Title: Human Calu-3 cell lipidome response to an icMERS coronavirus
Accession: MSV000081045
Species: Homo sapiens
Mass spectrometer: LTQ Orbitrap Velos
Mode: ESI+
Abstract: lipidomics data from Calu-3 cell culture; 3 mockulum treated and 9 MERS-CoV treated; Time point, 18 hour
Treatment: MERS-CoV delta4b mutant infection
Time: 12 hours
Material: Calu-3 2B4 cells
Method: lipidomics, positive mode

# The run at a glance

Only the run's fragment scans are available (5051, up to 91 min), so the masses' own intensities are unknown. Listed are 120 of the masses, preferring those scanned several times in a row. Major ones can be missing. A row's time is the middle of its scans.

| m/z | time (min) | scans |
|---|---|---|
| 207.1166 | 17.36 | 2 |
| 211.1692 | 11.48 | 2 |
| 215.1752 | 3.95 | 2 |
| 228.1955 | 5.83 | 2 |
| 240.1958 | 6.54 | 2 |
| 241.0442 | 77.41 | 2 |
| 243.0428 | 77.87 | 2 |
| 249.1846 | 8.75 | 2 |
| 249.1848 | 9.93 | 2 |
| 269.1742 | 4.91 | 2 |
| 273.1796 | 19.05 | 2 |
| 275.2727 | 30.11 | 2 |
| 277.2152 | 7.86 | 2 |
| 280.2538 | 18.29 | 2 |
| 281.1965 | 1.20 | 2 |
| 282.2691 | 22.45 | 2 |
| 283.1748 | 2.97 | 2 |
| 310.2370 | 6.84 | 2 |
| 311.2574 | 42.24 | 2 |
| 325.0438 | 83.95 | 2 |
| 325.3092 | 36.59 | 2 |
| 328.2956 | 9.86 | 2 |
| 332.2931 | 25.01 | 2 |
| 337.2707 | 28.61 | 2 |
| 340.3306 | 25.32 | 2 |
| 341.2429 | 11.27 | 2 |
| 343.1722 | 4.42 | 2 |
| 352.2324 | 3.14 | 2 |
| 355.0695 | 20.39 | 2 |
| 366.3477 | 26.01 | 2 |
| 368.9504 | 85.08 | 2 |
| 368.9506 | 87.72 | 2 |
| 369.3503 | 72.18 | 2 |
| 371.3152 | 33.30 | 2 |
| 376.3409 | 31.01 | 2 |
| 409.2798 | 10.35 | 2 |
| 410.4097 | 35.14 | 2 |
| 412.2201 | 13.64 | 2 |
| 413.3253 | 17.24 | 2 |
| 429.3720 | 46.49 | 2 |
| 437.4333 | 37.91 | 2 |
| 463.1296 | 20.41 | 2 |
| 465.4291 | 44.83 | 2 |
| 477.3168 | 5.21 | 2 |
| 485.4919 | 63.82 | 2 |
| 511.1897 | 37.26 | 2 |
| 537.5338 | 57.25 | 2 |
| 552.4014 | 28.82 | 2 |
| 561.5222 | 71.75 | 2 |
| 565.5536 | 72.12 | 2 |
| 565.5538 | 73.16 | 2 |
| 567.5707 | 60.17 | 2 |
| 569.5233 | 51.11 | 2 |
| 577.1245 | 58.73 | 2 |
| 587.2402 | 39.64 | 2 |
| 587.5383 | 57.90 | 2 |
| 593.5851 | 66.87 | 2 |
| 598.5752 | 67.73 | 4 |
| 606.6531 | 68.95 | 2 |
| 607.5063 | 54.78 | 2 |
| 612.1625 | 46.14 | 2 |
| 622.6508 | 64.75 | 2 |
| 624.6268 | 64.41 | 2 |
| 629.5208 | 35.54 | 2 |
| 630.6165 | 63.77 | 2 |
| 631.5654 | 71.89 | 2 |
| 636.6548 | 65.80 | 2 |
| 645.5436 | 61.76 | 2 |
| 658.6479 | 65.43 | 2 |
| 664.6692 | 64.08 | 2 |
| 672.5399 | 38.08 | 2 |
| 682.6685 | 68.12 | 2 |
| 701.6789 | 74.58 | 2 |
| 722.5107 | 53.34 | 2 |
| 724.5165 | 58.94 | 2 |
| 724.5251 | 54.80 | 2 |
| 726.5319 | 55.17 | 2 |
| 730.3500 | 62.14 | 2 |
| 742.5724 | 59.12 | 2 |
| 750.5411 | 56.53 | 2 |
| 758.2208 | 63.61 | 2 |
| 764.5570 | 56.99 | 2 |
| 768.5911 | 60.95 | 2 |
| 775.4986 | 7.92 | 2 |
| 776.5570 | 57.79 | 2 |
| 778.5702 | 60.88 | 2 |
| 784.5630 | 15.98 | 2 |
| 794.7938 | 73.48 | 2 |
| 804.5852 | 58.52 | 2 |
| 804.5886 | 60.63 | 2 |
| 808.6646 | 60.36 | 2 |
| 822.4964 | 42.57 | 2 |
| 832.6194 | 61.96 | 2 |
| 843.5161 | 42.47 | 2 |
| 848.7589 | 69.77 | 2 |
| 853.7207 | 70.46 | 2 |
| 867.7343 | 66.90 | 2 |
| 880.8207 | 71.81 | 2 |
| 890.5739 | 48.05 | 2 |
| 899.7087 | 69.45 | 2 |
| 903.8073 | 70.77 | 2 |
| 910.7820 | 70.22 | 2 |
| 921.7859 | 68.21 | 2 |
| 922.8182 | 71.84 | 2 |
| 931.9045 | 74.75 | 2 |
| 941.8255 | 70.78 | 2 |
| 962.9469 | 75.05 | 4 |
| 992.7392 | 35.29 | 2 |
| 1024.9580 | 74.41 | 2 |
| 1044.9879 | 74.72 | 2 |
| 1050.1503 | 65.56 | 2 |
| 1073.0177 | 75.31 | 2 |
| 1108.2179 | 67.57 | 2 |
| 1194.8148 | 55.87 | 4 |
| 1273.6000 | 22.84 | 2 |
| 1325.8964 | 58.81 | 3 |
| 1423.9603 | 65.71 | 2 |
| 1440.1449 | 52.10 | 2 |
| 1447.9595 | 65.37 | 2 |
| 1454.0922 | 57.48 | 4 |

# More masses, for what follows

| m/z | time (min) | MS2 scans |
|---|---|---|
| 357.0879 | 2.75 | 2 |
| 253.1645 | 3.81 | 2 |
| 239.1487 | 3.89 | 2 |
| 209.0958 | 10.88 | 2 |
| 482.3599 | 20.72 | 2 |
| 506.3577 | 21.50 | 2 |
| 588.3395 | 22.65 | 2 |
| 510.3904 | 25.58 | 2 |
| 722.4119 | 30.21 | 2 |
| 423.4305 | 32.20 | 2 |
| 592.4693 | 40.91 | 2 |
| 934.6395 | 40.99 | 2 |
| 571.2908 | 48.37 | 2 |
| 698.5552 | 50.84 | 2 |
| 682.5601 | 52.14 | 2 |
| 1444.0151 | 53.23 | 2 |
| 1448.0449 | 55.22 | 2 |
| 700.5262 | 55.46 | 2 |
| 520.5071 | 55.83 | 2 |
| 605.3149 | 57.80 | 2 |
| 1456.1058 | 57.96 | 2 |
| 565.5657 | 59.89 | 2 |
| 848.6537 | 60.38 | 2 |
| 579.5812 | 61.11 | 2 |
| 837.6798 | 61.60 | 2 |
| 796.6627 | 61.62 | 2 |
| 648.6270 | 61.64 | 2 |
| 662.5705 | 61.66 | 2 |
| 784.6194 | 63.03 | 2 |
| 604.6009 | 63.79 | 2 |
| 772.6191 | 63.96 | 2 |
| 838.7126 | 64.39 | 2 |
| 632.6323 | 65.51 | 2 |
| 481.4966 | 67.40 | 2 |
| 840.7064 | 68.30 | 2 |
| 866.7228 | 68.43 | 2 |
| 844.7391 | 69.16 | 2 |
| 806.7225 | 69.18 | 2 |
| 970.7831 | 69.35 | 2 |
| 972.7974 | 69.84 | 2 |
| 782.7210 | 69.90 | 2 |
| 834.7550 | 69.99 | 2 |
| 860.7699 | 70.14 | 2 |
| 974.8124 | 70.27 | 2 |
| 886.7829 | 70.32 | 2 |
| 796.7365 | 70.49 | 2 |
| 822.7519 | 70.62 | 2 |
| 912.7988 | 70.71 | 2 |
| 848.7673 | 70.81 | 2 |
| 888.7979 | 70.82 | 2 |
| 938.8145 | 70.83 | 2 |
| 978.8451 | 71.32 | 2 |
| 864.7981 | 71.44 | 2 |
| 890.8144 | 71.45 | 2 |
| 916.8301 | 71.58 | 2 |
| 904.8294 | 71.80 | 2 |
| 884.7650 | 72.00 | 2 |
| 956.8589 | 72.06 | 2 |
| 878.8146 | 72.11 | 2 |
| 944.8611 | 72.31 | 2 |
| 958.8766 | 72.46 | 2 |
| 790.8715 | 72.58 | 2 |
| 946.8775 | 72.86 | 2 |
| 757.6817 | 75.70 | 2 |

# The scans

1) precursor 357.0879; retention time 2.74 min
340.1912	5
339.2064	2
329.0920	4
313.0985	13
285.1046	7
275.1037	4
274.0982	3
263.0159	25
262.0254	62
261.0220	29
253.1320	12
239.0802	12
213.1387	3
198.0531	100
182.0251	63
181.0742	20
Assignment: [M+Na]+ of C16H18N2O4S; probably Penicillin G, CC1(C)SC2C(NC(=O)Cc3ccccc3)C(=O)N2C1C(=O)O or a near isomer. Likely class: Peptidomimetics.
Annotated peaks: m/z 313.0985 C15H18N2NaO2S+ (CO2 lost) | m/z 285.1046 C14H18N2NaOS+ (C2O3 lost) | m/z 275.1037 C14H15N2O4+ (C2H3NaS lost) | m/z 261.0220 C13H9O4S+ (C3H9N2Na lost) | m/z 253.1320 C14H18N2NaO+ | m/z 239.0802 C12H12N2NaO2+ | m/z 198.0531 C10H9NNaO2+ | m/z 182.0251 C6H9NNaO2S+ | m/z 181.0742 C10H10N2Na+

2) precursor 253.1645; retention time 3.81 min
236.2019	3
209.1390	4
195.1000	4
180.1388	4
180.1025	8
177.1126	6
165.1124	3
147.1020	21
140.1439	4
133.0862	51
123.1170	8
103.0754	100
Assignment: [M+H]+ of C11H24O6; best candidate, uncertain: 2,5,8,11,14-Pentaoxahexadecan-16-ol, COCCOCCOCCOCCOCCO. Likely class: Organooxygen compounds.
Annotated peaks: m/z 177.1126 C8H17O4+ (C3H8O2 lost) | m/z 147.1020 C7H15O3+ | m/z 133.0862 C6H13O3+ | m/z 123.1170 C9H15+ | m/z 103.0754 C5H11O2+
Ranked candidates for C11H24O6 [M+H]+: 2,5,8,11,14-Pentaoxahexadecan-16-ol, COCCOCCOCCOCCOCCO (61%) | not listed (39%)

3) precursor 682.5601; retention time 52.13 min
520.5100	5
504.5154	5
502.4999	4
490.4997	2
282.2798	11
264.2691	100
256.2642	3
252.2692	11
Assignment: Likely the lipid HexCer 34:1;O2 (C40H77NO8, [M+H-H2O]+).
Annotated peaks: m/z 520.5100 C34H66NO2+ | m/z 504.5154 C34H66NO+ | m/z 282.2798 C18H36NO+ | m/z 264.2691 C18H34N+ | m/z 252.2692 C17H34N+

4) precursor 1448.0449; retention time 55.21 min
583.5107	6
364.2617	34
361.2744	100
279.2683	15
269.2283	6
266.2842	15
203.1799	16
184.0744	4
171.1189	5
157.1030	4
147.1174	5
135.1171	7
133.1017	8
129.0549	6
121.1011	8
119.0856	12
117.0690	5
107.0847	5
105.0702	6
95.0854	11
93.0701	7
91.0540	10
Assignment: Tentatively the lipid PE O-36:5 (C41H74NO7P, [2M+H]+). Another ion of the same compound would help confirm this.
Annotated peaks: m/z 364.2617 C18H39NO4P+ | m/z 361.2744 C23H37O3+ | m/z 279.2683 C19H35O+ | m/z 266.2842 C18H36N+ | m/z 203.1799 C15H23+ | m/z 184.0744 C5H15NO4P+ | m/z 147.1174 C11H15+ | m/z 135.1171 C10H15+ | m/z 133.1017 C10H13+ | m/z 129.0549 C6H9O3+ | m/z 121.1011 C9H13+ | m/z 119.0856 C9H11+ | m/z 105.0702 C8H9+ | m/z 95.0854 C7H11+ | m/z 93.0701 C7H9+ | m/z 91.0540 C7H7+

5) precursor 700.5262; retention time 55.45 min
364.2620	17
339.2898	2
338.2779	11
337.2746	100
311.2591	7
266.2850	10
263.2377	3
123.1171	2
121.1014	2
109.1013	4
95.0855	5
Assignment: Lipid PE O-34:3 (C39H74NO7P, [M+H]+), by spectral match. Sum composition; the individual chains are not resolved.
Annotated peaks: m/z 364.2620 C18H39NO4P+ | m/z 337.2746 C21H37O3+ | m/z 266.2850 C18H36N+ | m/z 263.2377 C18H31O+ | m/z 123.1171 C9H15+ | m/z 121.1014 C9H13+ | m/z 109.1013 C8H13+ | m/z 95.0855 C7H11+

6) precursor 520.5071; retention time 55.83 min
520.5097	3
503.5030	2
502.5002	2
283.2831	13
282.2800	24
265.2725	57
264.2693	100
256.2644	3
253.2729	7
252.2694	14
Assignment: Level 3: Cer 18:1;O2/16:0 | C34H67NO3 | [M+H-H2O]+.
Annotated peaks: m/z 520.5097 C34H66NO2+ (precursor) | m/z 282.2800 C18H36NO+ | m/z 264.2693 C18H34N+ | m/z 252.2694 C17H34N+

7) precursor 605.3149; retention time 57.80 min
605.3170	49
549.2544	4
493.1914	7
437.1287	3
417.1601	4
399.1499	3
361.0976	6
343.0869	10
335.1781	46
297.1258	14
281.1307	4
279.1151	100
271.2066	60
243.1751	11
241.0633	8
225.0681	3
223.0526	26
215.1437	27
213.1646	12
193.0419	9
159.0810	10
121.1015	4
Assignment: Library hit: Bis (2,4-di-tert-butylphenyl) pentaerythritol diphosphite; C33H50O6P2; [M+H]+; CC(C)(C)c1ccc(OP2OCC3(CO2)COP(Oc2ccc(C(C)(C)C)cc2C(C)(C)C)OC3)c(C(C)(C)C)c1.
Annotated peaks: m/z 605.3170 C33H51O6P2+ (precursor) | m/z 335.1781 C19H28O3P+ | m/z 279.1151 C15H20O3P+ | m/z 271.2066 C19H27O+ | m/z 243.1751 C17H23O+ | m/z 223.0526 C11H12O3P+ | m/z 215.1437 C15H19O+ | m/z 213.1646 C16H21+ | m/z 159.0810 C11H11O+

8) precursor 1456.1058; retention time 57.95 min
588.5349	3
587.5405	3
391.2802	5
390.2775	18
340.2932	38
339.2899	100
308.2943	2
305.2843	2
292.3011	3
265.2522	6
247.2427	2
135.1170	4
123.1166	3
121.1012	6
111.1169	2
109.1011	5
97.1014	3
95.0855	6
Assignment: Likely the lipid PE O-36:3 (C41H78NO7P, [2M+H]+). Another ion of the same compound would help confirm this.
Annotated peaks: m/z 390.2775 C20H41NO4P+ | m/z 339.2899 C21H39O3+ | m/z 265.2522 C18H33O+ | m/z 135.1170 C10H15+ | m/z 121.1012 C9H13+ | m/z 109.1011 C8H13+ | m/z 95.0855 C7H11+

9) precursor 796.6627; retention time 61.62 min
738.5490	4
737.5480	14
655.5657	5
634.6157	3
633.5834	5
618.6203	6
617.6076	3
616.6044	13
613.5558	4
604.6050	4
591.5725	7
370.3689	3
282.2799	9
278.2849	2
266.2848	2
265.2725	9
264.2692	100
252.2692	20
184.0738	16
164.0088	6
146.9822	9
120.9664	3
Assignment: [M+H]+ of HexCer 18:1;O2/23:1, C47H89NO8 (rule-based lipid annotation).
Annotated peaks: m/z 633.5834 C41H77O4+ | m/z 618.6203 C41H80NO2+ | m/z 616.6044 C41H78NO2+ | m/z 591.5725 C39H75O3+ | m/z 282.2799 C18H36NO+ | m/z 264.2692 C18H34N+ | m/z 252.2692 C17H34N+

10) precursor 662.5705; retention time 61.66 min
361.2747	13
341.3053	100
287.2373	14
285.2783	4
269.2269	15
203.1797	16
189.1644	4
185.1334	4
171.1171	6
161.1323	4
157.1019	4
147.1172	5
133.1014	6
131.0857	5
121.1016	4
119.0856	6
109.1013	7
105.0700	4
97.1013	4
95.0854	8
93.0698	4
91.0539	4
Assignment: Level 3: DG 18:0_20:4 | C41H72O5 | [M+NH4]+. Double-bond positions are not determined.
Annotated peaks: m/z 361.2747 C23H37O3+ | m/z 341.3053 C21H41O3+ | m/z 287.2373 C20H31O+ | m/z 285.2783 C18H37O2+ | m/z 269.2269 C20H29+ | m/z 203.1797 C15H23+ | m/z 171.1171 C13H15+ | m/z 161.1323 C12H17+ | m/z 147.1172 C11H15+ | m/z 133.1014 C10H13+ | m/z 131.0857 C10H11+ | m/z 121.1016 C9H13+ | m/z 119.0856 C9H11+ | m/z 109.1013 C8H13+ | m/z 97.1013 C7H13+ | m/z 95.0854 C7H11+ | m/z 91.0539 C7H7+

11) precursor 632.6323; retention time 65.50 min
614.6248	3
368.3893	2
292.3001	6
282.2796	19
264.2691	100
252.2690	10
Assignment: ceramide; Cer 18:1;O2/24:0; C42H83NO3; [M+H-H2O]+.
Annotated peaks: m/z 292.3001 C20H38N+ | m/z 282.2796 C18H36NO+ | m/z 264.2691 C18H34N+ | m/z 252.2690 C17H34N+

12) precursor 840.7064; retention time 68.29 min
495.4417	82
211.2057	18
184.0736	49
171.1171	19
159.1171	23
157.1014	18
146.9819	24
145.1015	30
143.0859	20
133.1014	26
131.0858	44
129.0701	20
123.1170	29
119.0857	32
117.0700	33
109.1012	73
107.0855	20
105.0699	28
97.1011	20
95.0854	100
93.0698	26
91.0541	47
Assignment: [M+NH4]+ of TG 50:6, C53H90O6 (rule-based lipid annotation).
Annotated peaks: m/z 495.4417 C31H59O4+ | m/z 211.2057 C14H27O+ | m/z 171.1171 C13H15+ | m/z 159.1171 C12H15+ | m/z 157.1014 C12H13+ | m/z 145.1015 C11H13+ | m/z 143.0859 C11H11+ | m/z 133.1014 C10H13+ | m/z 131.0858 C10H11+ | m/z 129.0701 C10H9+ | m/z 123.1170 C9H15+ | m/z 119.0857 C9H11+ | m/z 117.0700 C9H9+ | m/z 109.1012 C8H13+ | m/z 107.0855 C8H11+ | m/z 105.0699 C8H9+ | m/z 97.1011 C7H13+ | m/z 95.0854 C7H11+ | m/z 93.0698 C7H9+ | m/z 91.0541 C7H7+

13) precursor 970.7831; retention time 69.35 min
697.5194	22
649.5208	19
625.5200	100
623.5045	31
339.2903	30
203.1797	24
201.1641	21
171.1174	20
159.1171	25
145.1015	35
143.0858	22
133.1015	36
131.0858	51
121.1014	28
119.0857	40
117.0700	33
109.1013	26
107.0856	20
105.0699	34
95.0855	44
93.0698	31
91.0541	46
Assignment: Lipid: TG 60:11 (C63H100O6, [M+NH4]+). Sum composition; the individual chains are not resolved.
Annotated peaks: m/z 697.5194 C47H69O4+ | m/z 649.5208 C43H69O4+ | m/z 625.5200 C41H69O4+ | m/z 623.5045 C41H67O4+ | m/z 339.2903 C21H39O3+ | m/z 203.1797 C15H23+ | m/z 201.1641 C15H21+ | m/z 171.1174 C13H15+ | m/z 159.1171 C12H15+ | m/z 145.1015 C11H13+ | m/z 143.0858 C11H11+ | m/z 133.1015 C10H13+ | m/z 131.0858 C10H11+ | m/z 121.1014 C9H13+ | m/z 119.0857 C9H11+ | m/z 117.0700 C9H9+ | m/z 109.1013 C8H13+ | m/z 107.0856 C8H11+ | m/z 105.0699 C8H9+ | m/z 95.0855 C7H11+ | m/z 93.0698 C7H9+ | m/z 91.0541 C7H7+

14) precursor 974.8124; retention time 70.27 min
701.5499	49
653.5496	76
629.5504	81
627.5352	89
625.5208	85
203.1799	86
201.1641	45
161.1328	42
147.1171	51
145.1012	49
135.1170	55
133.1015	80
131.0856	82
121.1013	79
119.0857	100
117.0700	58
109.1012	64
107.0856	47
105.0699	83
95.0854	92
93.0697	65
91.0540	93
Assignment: triacylglycerol; TG 60:9; C63H104O6; [M+NH4]+.
Annotated peaks: m/z 701.5499 C47H73O4+ | m/z 653.5496 C43H73O4+ | m/z 629.5504 C41H73O4+ | m/z 627.5352 C41H71O4+ | m/z 625.5208 C41H69O4+ | m/z 203.1799 C15H23+ | m/z 201.1641 C15H21+ | m/z 161.1328 C12H17+ | m/z 147.1171 C11H15+ | m/z 145.1012 C11H13+ | m/z 135.1170 C10H15+ | m/z 133.1015 C10H13+ | m/z 131.0856 C10H11+ | m/z 121.1013 C9H13+ | m/z 119.0857 C9H11+ | m/z 117.0700 C9H9+ | m/z 109.1012 C8H13+ | m/z 107.0856 C8H11+ | m/z 105.0699 C8H9+ | m/z 95.0854 C7H11+ | m/z 93.0697 C7H9+ | m/z 91.0540 C7H7+

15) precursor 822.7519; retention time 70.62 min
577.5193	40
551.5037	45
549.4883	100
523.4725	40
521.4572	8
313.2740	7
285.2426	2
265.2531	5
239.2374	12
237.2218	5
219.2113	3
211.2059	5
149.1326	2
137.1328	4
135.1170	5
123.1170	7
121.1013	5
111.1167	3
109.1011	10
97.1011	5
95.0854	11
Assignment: Lipid: TG 48:1 (C51H96O6, [M+NH4]+).
Annotated peaks: m/z 577.5193 C37H69O4+ | m/z 551.5037 C35H67O4+ | m/z 549.4883 C35H65O4+ | m/z 523.4725 C33H63O4+ | m/z 521.4572 C33H61O4+ | m/z 313.2740 C19H37O3+ | m/z 265.2531 C18H33O+ | m/z 239.2374 C16H31O+ | m/z 237.2218 C16H29O+ | m/z 211.2059 C14H27O+ | m/z 137.1328 C10H17+ | m/z 135.1170 C10H15+ | m/z 123.1170 C9H15+ | m/z 121.1013 C9H13+ | m/z 109.1011 C8H13+ | m/z 97.1011 C7H13+ | m/z 95.0854 C7H11+

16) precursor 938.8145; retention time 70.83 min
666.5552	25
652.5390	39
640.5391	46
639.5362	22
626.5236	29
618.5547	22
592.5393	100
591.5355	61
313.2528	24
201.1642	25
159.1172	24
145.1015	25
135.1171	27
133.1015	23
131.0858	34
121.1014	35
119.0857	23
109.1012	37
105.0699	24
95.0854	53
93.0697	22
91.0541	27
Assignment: Lipid: TG 57:6 (C60H104O6, [M+NH4]+).
Annotated peaks: m/z 639.5362 C42H71O4+ | m/z 591.5355 C38H71O4+ | m/z 313.2528 C22H33O+ | m/z 201.1642 C15H21+ | m/z 159.1172 C12H15+ | m/z 145.1015 C11H13+ | m/z 135.1171 C10H15+ | m/z 133.1015 C10H13+ | m/z 131.0858 C10H11+ | m/z 121.1014 C9H13+ | m/z 119.0857 C9H11+ | m/z 109.1012 C8H13+ | m/z 105.0699 C8H9+ | m/z 95.0854 C7H11+ | m/z 93.0697 C7H9+ | m/z 91.0541 C7H7+

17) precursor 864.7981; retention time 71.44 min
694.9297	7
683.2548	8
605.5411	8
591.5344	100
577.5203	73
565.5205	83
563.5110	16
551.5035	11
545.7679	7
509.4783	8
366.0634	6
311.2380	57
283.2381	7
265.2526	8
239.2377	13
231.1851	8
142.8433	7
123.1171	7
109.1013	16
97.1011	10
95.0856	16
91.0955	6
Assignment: Level 3: TG 51:1 | C54H102O6 | [M+NH4]+.
Annotated peaks: m/z 591.5344 C38H71O4+ | m/z 577.5203 C37H69O4+ | m/z 565.5205 C36H69O4+ | m/z 551.5035 C35H67O4+ | m/z 311.2380 C22H31O+ | m/z 265.2526 C18H33O+ | m/z 239.2377 C16H31O+ | m/z 123.1171 C9H15+ | m/z 109.1013 C8H13+ | m/z 97.1011 C7H13+ | m/z 95.0856 C7H11+

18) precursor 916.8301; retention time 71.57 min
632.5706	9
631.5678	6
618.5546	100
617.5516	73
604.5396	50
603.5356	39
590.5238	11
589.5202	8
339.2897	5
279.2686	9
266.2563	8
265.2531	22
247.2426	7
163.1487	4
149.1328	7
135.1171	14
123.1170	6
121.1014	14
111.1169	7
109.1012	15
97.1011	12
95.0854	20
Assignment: [M+NH4]+ of TG 55:3, C58H106O6 (rule-based lipid annotation). Sum composition; the individual chains are not resolved.
Annotated peaks: m/z 631.5678 C41H75O4+ | m/z 617.5516 C40H73O4+ | m/z 603.5356 C39H71O4+ | m/z 589.5202 C38H69O4+ | m/z 339.2897 C21H39O3+ | m/z 279.2686 C19H35O+ | m/z 265.2531 C18H33O+ | m/z 247.2426 C18H31+ | m/z 149.1328 C11H17+ | m/z 135.1171 C10H15+ | m/z 123.1170 C9H15+ | m/z 121.1014 C9H13+ | m/z 111.1169 C8H15+ | m/z 109.1012 C8H13+ | m/z 97.1011 C7H13+ | m/z 95.0854 C7H11+

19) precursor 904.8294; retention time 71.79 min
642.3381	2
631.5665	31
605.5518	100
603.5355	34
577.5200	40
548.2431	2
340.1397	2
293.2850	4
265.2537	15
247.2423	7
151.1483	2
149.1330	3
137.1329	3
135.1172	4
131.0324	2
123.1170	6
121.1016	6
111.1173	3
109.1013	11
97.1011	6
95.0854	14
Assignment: [M+NH4]+ of TG 54:2, C57H106O6 (rule-based lipid annotation).
Annotated peaks: m/z 631.5665 C41H75O4+ | m/z 605.5518 C39H73O4+ | m/z 603.5355 C39H71O4+ | m/z 577.5200 C37H69O4+ | m/z 293.2850 C20H37O+ | m/z 265.2537 C18H33O+ | m/z 247.2423 C18H31+ | m/z 135.1172 C10H15+ | m/z 123.1170 C9H15+ | m/z 121.1016 C9H13+ | m/z 109.1013 C8H13+ | m/z 97.1011 C7H13+ | m/z 95.0854 C7H11+

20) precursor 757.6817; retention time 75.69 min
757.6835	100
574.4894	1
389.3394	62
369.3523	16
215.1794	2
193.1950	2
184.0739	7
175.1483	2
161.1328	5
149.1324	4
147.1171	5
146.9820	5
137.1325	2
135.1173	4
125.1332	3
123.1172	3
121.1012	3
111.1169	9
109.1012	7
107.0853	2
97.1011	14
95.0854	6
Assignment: Likely the lipid CE 24:1 (C51H90O2, [M+Na]+).
Annotated peaks: m/z 757.6835 C51H90NaO2+ (precursor) | m/z 389.3394 C24H46NaO2+ | m/z 369.3523 C27H45+ | m/z 161.1328 C12H17+ | m/z 149.1324 C11H17+ | m/z 147.1171 C11H15+ | m/z 135.1173 C10H15+ | m/z 125.1332 C9H17+ | m/z 123.1172 C9H15+ | m/z 121.1012 C9H13+ | m/z 111.1169 C8H15+ | m/z 109.1012 C8H13+ | m/z 97.1011 C7H13+ | m/z 95.0854 C7H11+

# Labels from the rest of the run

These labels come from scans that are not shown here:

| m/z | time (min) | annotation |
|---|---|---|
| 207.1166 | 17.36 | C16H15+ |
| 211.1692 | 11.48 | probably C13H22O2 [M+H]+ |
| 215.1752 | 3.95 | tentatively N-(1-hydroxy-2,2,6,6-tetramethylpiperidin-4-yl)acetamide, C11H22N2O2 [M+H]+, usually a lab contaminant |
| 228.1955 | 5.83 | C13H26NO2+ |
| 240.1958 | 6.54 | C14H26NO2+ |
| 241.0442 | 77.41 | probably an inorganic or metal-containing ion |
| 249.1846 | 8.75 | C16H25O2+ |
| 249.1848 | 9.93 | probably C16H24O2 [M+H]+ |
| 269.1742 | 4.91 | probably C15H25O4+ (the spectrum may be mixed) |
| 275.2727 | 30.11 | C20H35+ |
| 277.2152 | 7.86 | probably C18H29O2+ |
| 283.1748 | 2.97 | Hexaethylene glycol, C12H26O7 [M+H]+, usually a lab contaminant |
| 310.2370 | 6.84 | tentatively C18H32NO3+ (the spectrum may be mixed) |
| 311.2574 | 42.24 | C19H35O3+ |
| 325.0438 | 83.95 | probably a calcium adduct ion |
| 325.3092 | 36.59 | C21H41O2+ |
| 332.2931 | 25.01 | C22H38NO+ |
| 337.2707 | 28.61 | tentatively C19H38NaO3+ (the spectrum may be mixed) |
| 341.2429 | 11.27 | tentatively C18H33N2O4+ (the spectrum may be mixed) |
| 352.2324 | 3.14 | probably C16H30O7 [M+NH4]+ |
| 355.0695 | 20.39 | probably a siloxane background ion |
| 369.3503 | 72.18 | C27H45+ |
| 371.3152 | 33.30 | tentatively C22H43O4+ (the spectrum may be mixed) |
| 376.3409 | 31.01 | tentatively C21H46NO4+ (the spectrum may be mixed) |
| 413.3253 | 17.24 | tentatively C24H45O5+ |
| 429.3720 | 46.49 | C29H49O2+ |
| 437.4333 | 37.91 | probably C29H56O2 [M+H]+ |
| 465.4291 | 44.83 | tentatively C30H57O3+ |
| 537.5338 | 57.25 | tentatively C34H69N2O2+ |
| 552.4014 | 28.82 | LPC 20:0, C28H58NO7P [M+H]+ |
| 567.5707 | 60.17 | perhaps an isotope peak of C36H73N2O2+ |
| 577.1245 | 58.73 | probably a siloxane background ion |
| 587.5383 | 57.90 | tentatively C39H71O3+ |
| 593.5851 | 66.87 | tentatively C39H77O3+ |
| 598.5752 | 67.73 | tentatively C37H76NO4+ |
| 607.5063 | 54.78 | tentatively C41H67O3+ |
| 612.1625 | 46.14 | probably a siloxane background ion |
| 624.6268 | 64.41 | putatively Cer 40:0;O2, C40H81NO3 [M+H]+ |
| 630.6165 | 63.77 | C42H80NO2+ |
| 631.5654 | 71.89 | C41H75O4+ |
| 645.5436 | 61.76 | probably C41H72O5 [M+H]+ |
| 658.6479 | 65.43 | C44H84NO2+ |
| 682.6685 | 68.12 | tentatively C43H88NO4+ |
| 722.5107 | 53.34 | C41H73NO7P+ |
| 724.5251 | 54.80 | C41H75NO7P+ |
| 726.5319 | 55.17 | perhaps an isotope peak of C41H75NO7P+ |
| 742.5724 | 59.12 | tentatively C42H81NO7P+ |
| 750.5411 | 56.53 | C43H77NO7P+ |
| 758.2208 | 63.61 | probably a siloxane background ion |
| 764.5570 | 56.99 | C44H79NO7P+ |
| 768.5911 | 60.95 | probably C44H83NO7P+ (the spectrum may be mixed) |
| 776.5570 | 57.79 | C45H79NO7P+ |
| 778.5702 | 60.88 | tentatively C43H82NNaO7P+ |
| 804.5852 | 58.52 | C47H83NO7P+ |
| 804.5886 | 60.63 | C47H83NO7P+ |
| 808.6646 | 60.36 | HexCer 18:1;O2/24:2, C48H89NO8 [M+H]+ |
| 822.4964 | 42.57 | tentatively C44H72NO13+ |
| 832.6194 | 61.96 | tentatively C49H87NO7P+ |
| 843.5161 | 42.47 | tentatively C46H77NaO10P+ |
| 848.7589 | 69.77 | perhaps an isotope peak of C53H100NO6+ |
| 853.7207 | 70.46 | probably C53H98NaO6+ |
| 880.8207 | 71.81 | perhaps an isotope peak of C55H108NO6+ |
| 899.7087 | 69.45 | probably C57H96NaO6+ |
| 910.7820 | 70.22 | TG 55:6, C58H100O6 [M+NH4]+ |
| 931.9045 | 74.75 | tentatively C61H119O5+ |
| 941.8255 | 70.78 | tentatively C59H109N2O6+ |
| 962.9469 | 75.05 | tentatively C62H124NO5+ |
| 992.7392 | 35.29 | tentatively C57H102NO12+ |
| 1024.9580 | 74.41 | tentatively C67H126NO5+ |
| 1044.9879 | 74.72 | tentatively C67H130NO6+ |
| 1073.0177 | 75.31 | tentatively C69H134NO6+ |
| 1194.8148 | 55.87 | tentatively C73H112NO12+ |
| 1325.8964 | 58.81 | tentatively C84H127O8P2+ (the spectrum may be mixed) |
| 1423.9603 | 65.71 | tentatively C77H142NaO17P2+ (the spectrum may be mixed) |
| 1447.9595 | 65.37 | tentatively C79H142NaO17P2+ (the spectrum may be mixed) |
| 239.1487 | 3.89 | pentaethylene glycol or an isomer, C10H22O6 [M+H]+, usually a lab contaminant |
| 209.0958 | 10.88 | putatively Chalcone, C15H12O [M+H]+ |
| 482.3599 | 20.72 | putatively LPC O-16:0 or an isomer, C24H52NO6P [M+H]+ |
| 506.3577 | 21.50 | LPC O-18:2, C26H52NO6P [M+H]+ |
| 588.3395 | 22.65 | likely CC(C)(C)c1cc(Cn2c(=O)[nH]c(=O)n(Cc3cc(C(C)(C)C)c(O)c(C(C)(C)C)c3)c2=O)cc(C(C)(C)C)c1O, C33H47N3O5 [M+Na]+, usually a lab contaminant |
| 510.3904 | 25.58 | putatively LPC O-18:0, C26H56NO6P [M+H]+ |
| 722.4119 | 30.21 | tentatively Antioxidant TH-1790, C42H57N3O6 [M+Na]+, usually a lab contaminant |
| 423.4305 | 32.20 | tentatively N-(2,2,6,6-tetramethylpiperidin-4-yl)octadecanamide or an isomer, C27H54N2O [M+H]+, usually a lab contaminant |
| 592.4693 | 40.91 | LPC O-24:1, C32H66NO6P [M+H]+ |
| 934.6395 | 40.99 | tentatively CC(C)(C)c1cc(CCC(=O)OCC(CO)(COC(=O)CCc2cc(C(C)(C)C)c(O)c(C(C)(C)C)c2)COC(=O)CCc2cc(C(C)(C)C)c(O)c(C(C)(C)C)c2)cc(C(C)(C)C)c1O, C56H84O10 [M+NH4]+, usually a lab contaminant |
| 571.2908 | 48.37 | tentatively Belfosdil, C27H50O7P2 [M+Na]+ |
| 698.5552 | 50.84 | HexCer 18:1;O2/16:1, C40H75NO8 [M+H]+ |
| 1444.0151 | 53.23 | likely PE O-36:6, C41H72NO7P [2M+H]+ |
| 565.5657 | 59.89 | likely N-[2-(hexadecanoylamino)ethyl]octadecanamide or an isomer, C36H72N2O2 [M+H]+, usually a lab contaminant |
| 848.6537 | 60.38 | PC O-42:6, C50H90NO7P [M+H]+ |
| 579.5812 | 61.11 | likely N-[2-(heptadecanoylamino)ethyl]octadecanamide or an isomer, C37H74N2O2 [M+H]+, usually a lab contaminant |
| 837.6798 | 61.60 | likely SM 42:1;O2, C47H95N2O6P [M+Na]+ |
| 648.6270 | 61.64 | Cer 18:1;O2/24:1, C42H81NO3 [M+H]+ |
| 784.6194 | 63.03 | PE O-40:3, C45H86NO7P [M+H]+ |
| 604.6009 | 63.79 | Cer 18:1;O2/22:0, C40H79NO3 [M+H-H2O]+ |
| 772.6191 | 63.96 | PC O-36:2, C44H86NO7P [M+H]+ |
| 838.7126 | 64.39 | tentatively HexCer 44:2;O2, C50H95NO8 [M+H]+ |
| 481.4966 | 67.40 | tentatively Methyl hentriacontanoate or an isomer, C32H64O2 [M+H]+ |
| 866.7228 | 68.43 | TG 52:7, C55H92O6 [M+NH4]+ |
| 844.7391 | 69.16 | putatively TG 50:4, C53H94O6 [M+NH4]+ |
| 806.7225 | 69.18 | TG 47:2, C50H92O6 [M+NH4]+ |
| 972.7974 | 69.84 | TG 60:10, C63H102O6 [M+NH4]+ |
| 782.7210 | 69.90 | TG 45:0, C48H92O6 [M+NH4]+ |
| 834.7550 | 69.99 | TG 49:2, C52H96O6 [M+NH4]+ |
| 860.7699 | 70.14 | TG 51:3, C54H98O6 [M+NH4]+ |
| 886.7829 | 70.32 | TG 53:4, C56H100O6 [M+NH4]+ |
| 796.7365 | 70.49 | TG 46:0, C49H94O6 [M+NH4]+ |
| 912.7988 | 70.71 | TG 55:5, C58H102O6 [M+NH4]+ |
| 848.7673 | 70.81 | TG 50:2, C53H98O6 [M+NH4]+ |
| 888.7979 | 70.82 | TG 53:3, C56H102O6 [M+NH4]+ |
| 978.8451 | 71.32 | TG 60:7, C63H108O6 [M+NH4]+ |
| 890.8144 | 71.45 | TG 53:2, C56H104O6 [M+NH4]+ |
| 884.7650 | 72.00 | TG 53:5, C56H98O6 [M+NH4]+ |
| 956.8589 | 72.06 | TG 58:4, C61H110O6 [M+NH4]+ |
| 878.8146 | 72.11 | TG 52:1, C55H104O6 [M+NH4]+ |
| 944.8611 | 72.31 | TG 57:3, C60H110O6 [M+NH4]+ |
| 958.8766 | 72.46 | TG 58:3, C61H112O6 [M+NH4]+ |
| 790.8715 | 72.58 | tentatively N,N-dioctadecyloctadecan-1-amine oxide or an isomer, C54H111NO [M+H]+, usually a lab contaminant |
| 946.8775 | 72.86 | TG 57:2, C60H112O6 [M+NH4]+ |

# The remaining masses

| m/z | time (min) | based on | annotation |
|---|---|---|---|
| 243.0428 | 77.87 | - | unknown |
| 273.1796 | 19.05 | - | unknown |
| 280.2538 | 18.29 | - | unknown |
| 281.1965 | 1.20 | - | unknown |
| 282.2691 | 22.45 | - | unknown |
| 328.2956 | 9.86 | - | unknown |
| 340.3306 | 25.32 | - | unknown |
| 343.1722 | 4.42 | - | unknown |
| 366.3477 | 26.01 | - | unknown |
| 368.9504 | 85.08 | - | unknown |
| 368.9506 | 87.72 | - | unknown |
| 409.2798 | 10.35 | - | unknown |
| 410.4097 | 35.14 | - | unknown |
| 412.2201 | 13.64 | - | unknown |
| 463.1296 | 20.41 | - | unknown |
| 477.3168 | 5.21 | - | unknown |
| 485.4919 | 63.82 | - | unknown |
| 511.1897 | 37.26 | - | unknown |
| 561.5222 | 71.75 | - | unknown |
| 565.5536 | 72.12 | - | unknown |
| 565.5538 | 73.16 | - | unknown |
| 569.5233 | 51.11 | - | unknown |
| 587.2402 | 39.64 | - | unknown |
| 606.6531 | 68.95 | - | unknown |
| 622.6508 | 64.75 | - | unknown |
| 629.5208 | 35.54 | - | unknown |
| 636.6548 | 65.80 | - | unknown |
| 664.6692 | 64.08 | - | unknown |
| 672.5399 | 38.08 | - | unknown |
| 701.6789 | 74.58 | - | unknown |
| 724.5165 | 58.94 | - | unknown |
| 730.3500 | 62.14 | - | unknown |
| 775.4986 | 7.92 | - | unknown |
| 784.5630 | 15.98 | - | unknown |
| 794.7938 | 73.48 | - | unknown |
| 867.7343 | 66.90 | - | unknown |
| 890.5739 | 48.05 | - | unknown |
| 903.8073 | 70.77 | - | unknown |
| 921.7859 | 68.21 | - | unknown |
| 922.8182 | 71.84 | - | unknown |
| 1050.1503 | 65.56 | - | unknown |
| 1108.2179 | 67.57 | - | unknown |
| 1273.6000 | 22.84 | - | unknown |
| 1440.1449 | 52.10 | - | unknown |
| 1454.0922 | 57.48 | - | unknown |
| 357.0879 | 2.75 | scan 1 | likely Penicillin G or an isomer, C16H18N2O4S [M+Na]+ |
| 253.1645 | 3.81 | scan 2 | tentatively 2,5,8,11,14-Pentaoxahexadecan-16-ol, C11H24O6 [M+H]+, usually a lab contaminant |
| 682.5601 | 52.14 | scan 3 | likely HexCer 34:1;O2, C40H77NO8 [M+H-H2O]+ |
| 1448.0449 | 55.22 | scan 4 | tentatively PE O-36:5, C41H74NO7P [2M+H]+ |
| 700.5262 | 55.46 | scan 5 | putatively PE O-34:3, C39H74NO7P [M+H]+ |
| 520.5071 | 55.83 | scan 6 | Cer 18:1;O2/16:0, C34H67NO3 [M+H-H2O]+ |
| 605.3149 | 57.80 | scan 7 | putatively Bis (2,4-di-tert-butylphenyl) pentaerythritol diphosphite, C33H50O6P2 [M+H]+, usually a lab contaminant |
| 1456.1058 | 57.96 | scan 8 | likely PE O-36:3, C41H78NO7P [2M+H]+ |
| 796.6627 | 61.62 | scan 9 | HexCer 18:1;O2/23:1, C47H89NO8 [M+H]+ |
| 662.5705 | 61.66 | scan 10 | DG 18:0_20:4, C41H72O5 [M+NH4]+ |
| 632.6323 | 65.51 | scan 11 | Cer 18:1;O2/24:0, C42H83NO3 [M+H-H2O]+ |
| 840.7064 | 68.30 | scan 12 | TG 50:6, C53H90O6 [M+NH4]+ |
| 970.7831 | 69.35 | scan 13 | TG 60:11, C63H100O6 [M+NH4]+ |
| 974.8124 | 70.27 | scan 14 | TG 60:9, C63H104O6 [M+NH4]+ |
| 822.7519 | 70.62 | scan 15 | TG 48:1, C51H96O6 [M+NH4]+ |
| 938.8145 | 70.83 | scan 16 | TG 57:6, C60H104O6 [M+NH4]+ |
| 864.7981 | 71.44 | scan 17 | TG 51:1, C54H102O6 [M+NH4]+ |
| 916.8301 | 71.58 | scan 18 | TG 55:3, C58H106O6 [M+NH4]+ |
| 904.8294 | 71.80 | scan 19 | TG 54:2, C57H106O6 [M+NH4]+ |
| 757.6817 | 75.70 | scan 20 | likely CE 24:1, C51H90O2 [M+Na]+ |

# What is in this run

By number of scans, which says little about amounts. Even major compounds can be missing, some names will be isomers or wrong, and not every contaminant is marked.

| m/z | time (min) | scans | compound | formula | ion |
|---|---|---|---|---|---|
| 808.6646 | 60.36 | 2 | HexCer 18:1;O2/24:2 | C48H89NO8 | [M+H]+ |
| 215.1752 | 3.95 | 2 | tentatively N-(1-hydroxy-2,2,6,6-tetramethylpiperidin-4-yl)acetamide, usually a lab contaminant | C11H22N2O2 | [M+H]+ |
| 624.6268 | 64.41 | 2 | putatively Cer 40:0;O2 | C40H81NO3 | [M+H]+ |
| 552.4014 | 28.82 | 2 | LPC 20:0 | C28H58NO7P | [M+H]+ |
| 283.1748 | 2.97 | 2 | Hexaethylene glycol, usually a lab contaminant | C12H26O7 | [M+H]+ |
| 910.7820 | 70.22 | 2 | TG 55:6 | C58H100O6 | [M+NH4]+ |
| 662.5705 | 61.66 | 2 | DG 18:0_20:4 | C41H72O5 | [M+NH4]+ |
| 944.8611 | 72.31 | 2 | TG 57:3 | C60H110O6 | [M+NH4]+ |
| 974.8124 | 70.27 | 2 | TG 60:9 | C63H104O6 | [M+NH4]+ |
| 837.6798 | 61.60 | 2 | likely SM 42:1;O2 | C47H95N2O6P | [M+Na]+ |
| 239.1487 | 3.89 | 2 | pentaethylene glycol or an isomer, usually a lab contaminant | C10H22O6 | [M+H]+ |
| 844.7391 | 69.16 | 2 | putatively TG 50:4 | C53H94O6 | [M+NH4]+ |
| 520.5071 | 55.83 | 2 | Cer 18:1;O2/16:0 | C34H67NO3 | [M+H-H2O]+ |
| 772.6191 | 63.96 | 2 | PC O-36:2 | C44H86NO7P | [M+H]+ |
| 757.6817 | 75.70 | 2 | likely CE 24:1 | C51H90O2 | [M+Na]+ |
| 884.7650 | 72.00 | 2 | TG 53:5 | C56H98O6 | [M+NH4]+ |
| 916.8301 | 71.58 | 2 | TG 55:3 | C58H106O6 | [M+NH4]+ |
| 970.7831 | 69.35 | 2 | TG 60:11 | C63H100O6 | [M+NH4]+ |
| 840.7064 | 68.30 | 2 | TG 50:6 | C53H90O6 | [M+NH4]+ |
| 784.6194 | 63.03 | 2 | PE O-40:3 | C45H86NO7P | [M+H]+ |
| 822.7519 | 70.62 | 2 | TG 48:1 | C51H96O6 | [M+NH4]+ |
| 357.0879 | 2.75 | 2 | likely Penicillin G or an isomer | C16H18N2O4S | [M+Na]+ |
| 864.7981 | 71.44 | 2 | TG 51:1 | C54H102O6 | [M+NH4]+ |
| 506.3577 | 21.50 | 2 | LPC O-18:2 | C26H52NO6P | [M+H]+ |
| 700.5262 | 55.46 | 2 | putatively PE O-34:3 | C39H74NO7P | [M+H]+ |
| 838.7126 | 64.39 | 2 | tentatively HexCer 44:2;O2 | C50H95NO8 | [M+H]+ |
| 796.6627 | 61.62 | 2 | HexCer 18:1;O2/23:1 | C47H89NO8 | [M+H]+ |
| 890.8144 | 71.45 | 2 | TG 53:2 | C56H104O6 | [M+NH4]+ |
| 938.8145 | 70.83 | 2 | TG 57:6 | C60H104O6 | [M+NH4]+ |
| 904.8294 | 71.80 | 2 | TG 54:2 | C57H106O6 | [M+NH4]+ |
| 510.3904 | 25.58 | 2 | putatively LPC O-18:0 | C26H56NO6P | [M+H]+ |
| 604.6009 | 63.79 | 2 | Cer 18:1;O2/22:0 | C40H79NO3 | [M+H-H2O]+ |
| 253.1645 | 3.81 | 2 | tentatively 2,5,8,11,14-Pentaoxahexadecan-16-ol, usually a lab contaminant | C11H24O6 | [M+H]+ |
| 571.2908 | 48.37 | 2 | tentatively Belfosdil | C27H50O7P2 | [M+Na]+ |
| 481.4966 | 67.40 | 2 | tentatively Methyl hentriacontanoate or an isomer | C32H64O2 | [M+H]+ |
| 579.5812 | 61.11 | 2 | likely N-[2-(heptadecanoylamino)ethyl]octadecanamide or an isomer, usually a lab contaminant | C37H74N2O2 | [M+H]+ |
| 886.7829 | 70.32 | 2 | TG 53:4 | C56H100O6 | [M+NH4]+ |
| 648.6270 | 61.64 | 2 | Cer 18:1;O2/24:1 | C42H81NO3 | [M+H]+ |
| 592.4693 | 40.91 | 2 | LPC O-24:1 | C32H66NO6P | [M+H]+ |
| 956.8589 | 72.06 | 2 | TG 58:4 | C61H110O6 | [M+NH4]+ |
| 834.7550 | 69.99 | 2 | TG 49:2 | C52H96O6 | [M+NH4]+ |
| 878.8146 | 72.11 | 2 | TG 52:1 | C55H104O6 | [M+NH4]+ |
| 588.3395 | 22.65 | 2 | likely CC(C)(C)c1cc(Cn2c(=O)[nH]c(=O)n(Cc3cc(C(C)(C)C)c(O)c(C(C)(C)C)c3)c2=O)cc(C(C)(C)C)c1O, usually a lab contaminant | C33H47N3O5 | [M+Na]+ |
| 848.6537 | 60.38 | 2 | PC O-42:6 | C50H90NO7P | [M+H]+ |
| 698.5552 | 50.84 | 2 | HexCer 18:1;O2/16:1 | C40H75NO8 | [M+H]+ |
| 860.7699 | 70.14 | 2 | TG 51:3 | C54H98O6 | [M+NH4]+ |
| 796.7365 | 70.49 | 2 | TG 46:0 | C49H94O6 | [M+NH4]+ |
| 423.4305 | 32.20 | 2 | tentatively N-(2,2,6,6-tetramethylpiperidin-4-yl)octadecanamide or an isomer, usually a lab contaminant | C27H54N2O | [M+H]+ |
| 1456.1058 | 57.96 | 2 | likely PE O-36:3 | C41H78NO7P | [2M+H]+ |
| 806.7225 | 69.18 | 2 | TG 47:2 | C50H92O6 | [M+NH4]+ |
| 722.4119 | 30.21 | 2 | tentatively Antioxidant TH-1790, usually a lab contaminant | C42H57N3O6 | [M+Na]+ |
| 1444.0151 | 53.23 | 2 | likely PE O-36:6 | C41H72NO7P | [2M+H]+ |
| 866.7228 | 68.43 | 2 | TG 52:7 | C55H92O6 | [M+NH4]+ |
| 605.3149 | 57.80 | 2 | putatively Bis (2,4-di-tert-butylphenyl) pentaerythritol diphosphite, usually a lab contaminant | C33H50O6P2 | [M+H]+ |
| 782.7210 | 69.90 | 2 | TG 45:0 | C48H92O6 | [M+NH4]+ |
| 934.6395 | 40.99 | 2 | tentatively CC(C)(C)c1cc(CCC(=O)OCC(CO)(COC(=O)CCc2cc(C(C)(C)C)c(O)c(C(C)(C)C)c2)COC(=O)CCc2cc(C(C)(C)C)c(O)c(C(C)(C)C)c2)cc(C(C)(C)C)c1O, usually a lab contaminant | C56H84O10 | [M+NH4]+ |
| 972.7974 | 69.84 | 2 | TG 60:10 | C63H102O6 | [M+NH4]+ |
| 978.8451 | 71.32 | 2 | TG 60:7 | C63H108O6 | [M+NH4]+ |
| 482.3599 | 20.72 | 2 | putatively LPC O-16:0 or an isomer | C24H52NO6P | [M+H]+ |
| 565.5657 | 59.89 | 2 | likely N-[2-(hexadecanoylamino)ethyl]octadecanamide or an isomer, usually a lab contaminant | C36H72N2O2 | [M+H]+ |
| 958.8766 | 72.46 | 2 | TG 58:3 | C61H112O6 | [M+NH4]+ |
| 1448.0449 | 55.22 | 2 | tentatively PE O-36:5 | C41H74NO7P | [2M+H]+ |
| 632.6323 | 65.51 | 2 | Cer 18:1;O2/24:0 | C42H83NO3 | [M+H-H2O]+ |
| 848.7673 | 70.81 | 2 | TG 50:2 | C53H98O6 | [M+NH4]+ |
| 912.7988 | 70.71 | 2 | TG 55:5 | C58H102O6 | [M+NH4]+ |
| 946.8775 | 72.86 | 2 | TG 57:2 | C60H112O6 | [M+NH4]+ |
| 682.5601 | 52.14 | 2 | likely HexCer 34:1;O2 | C40H77NO8 | [M+H-H2O]+ |
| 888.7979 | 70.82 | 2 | TG 53:3 | C56H102O6 | [M+NH4]+ |
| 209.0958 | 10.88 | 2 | putatively Chalcone | C15H12O | [M+H]+ |
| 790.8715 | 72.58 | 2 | tentatively N,N-dioctadecyloctadecan-1-amine oxide or an isomer, usually a lab contaminant | C54H111NO | [M+H]+ |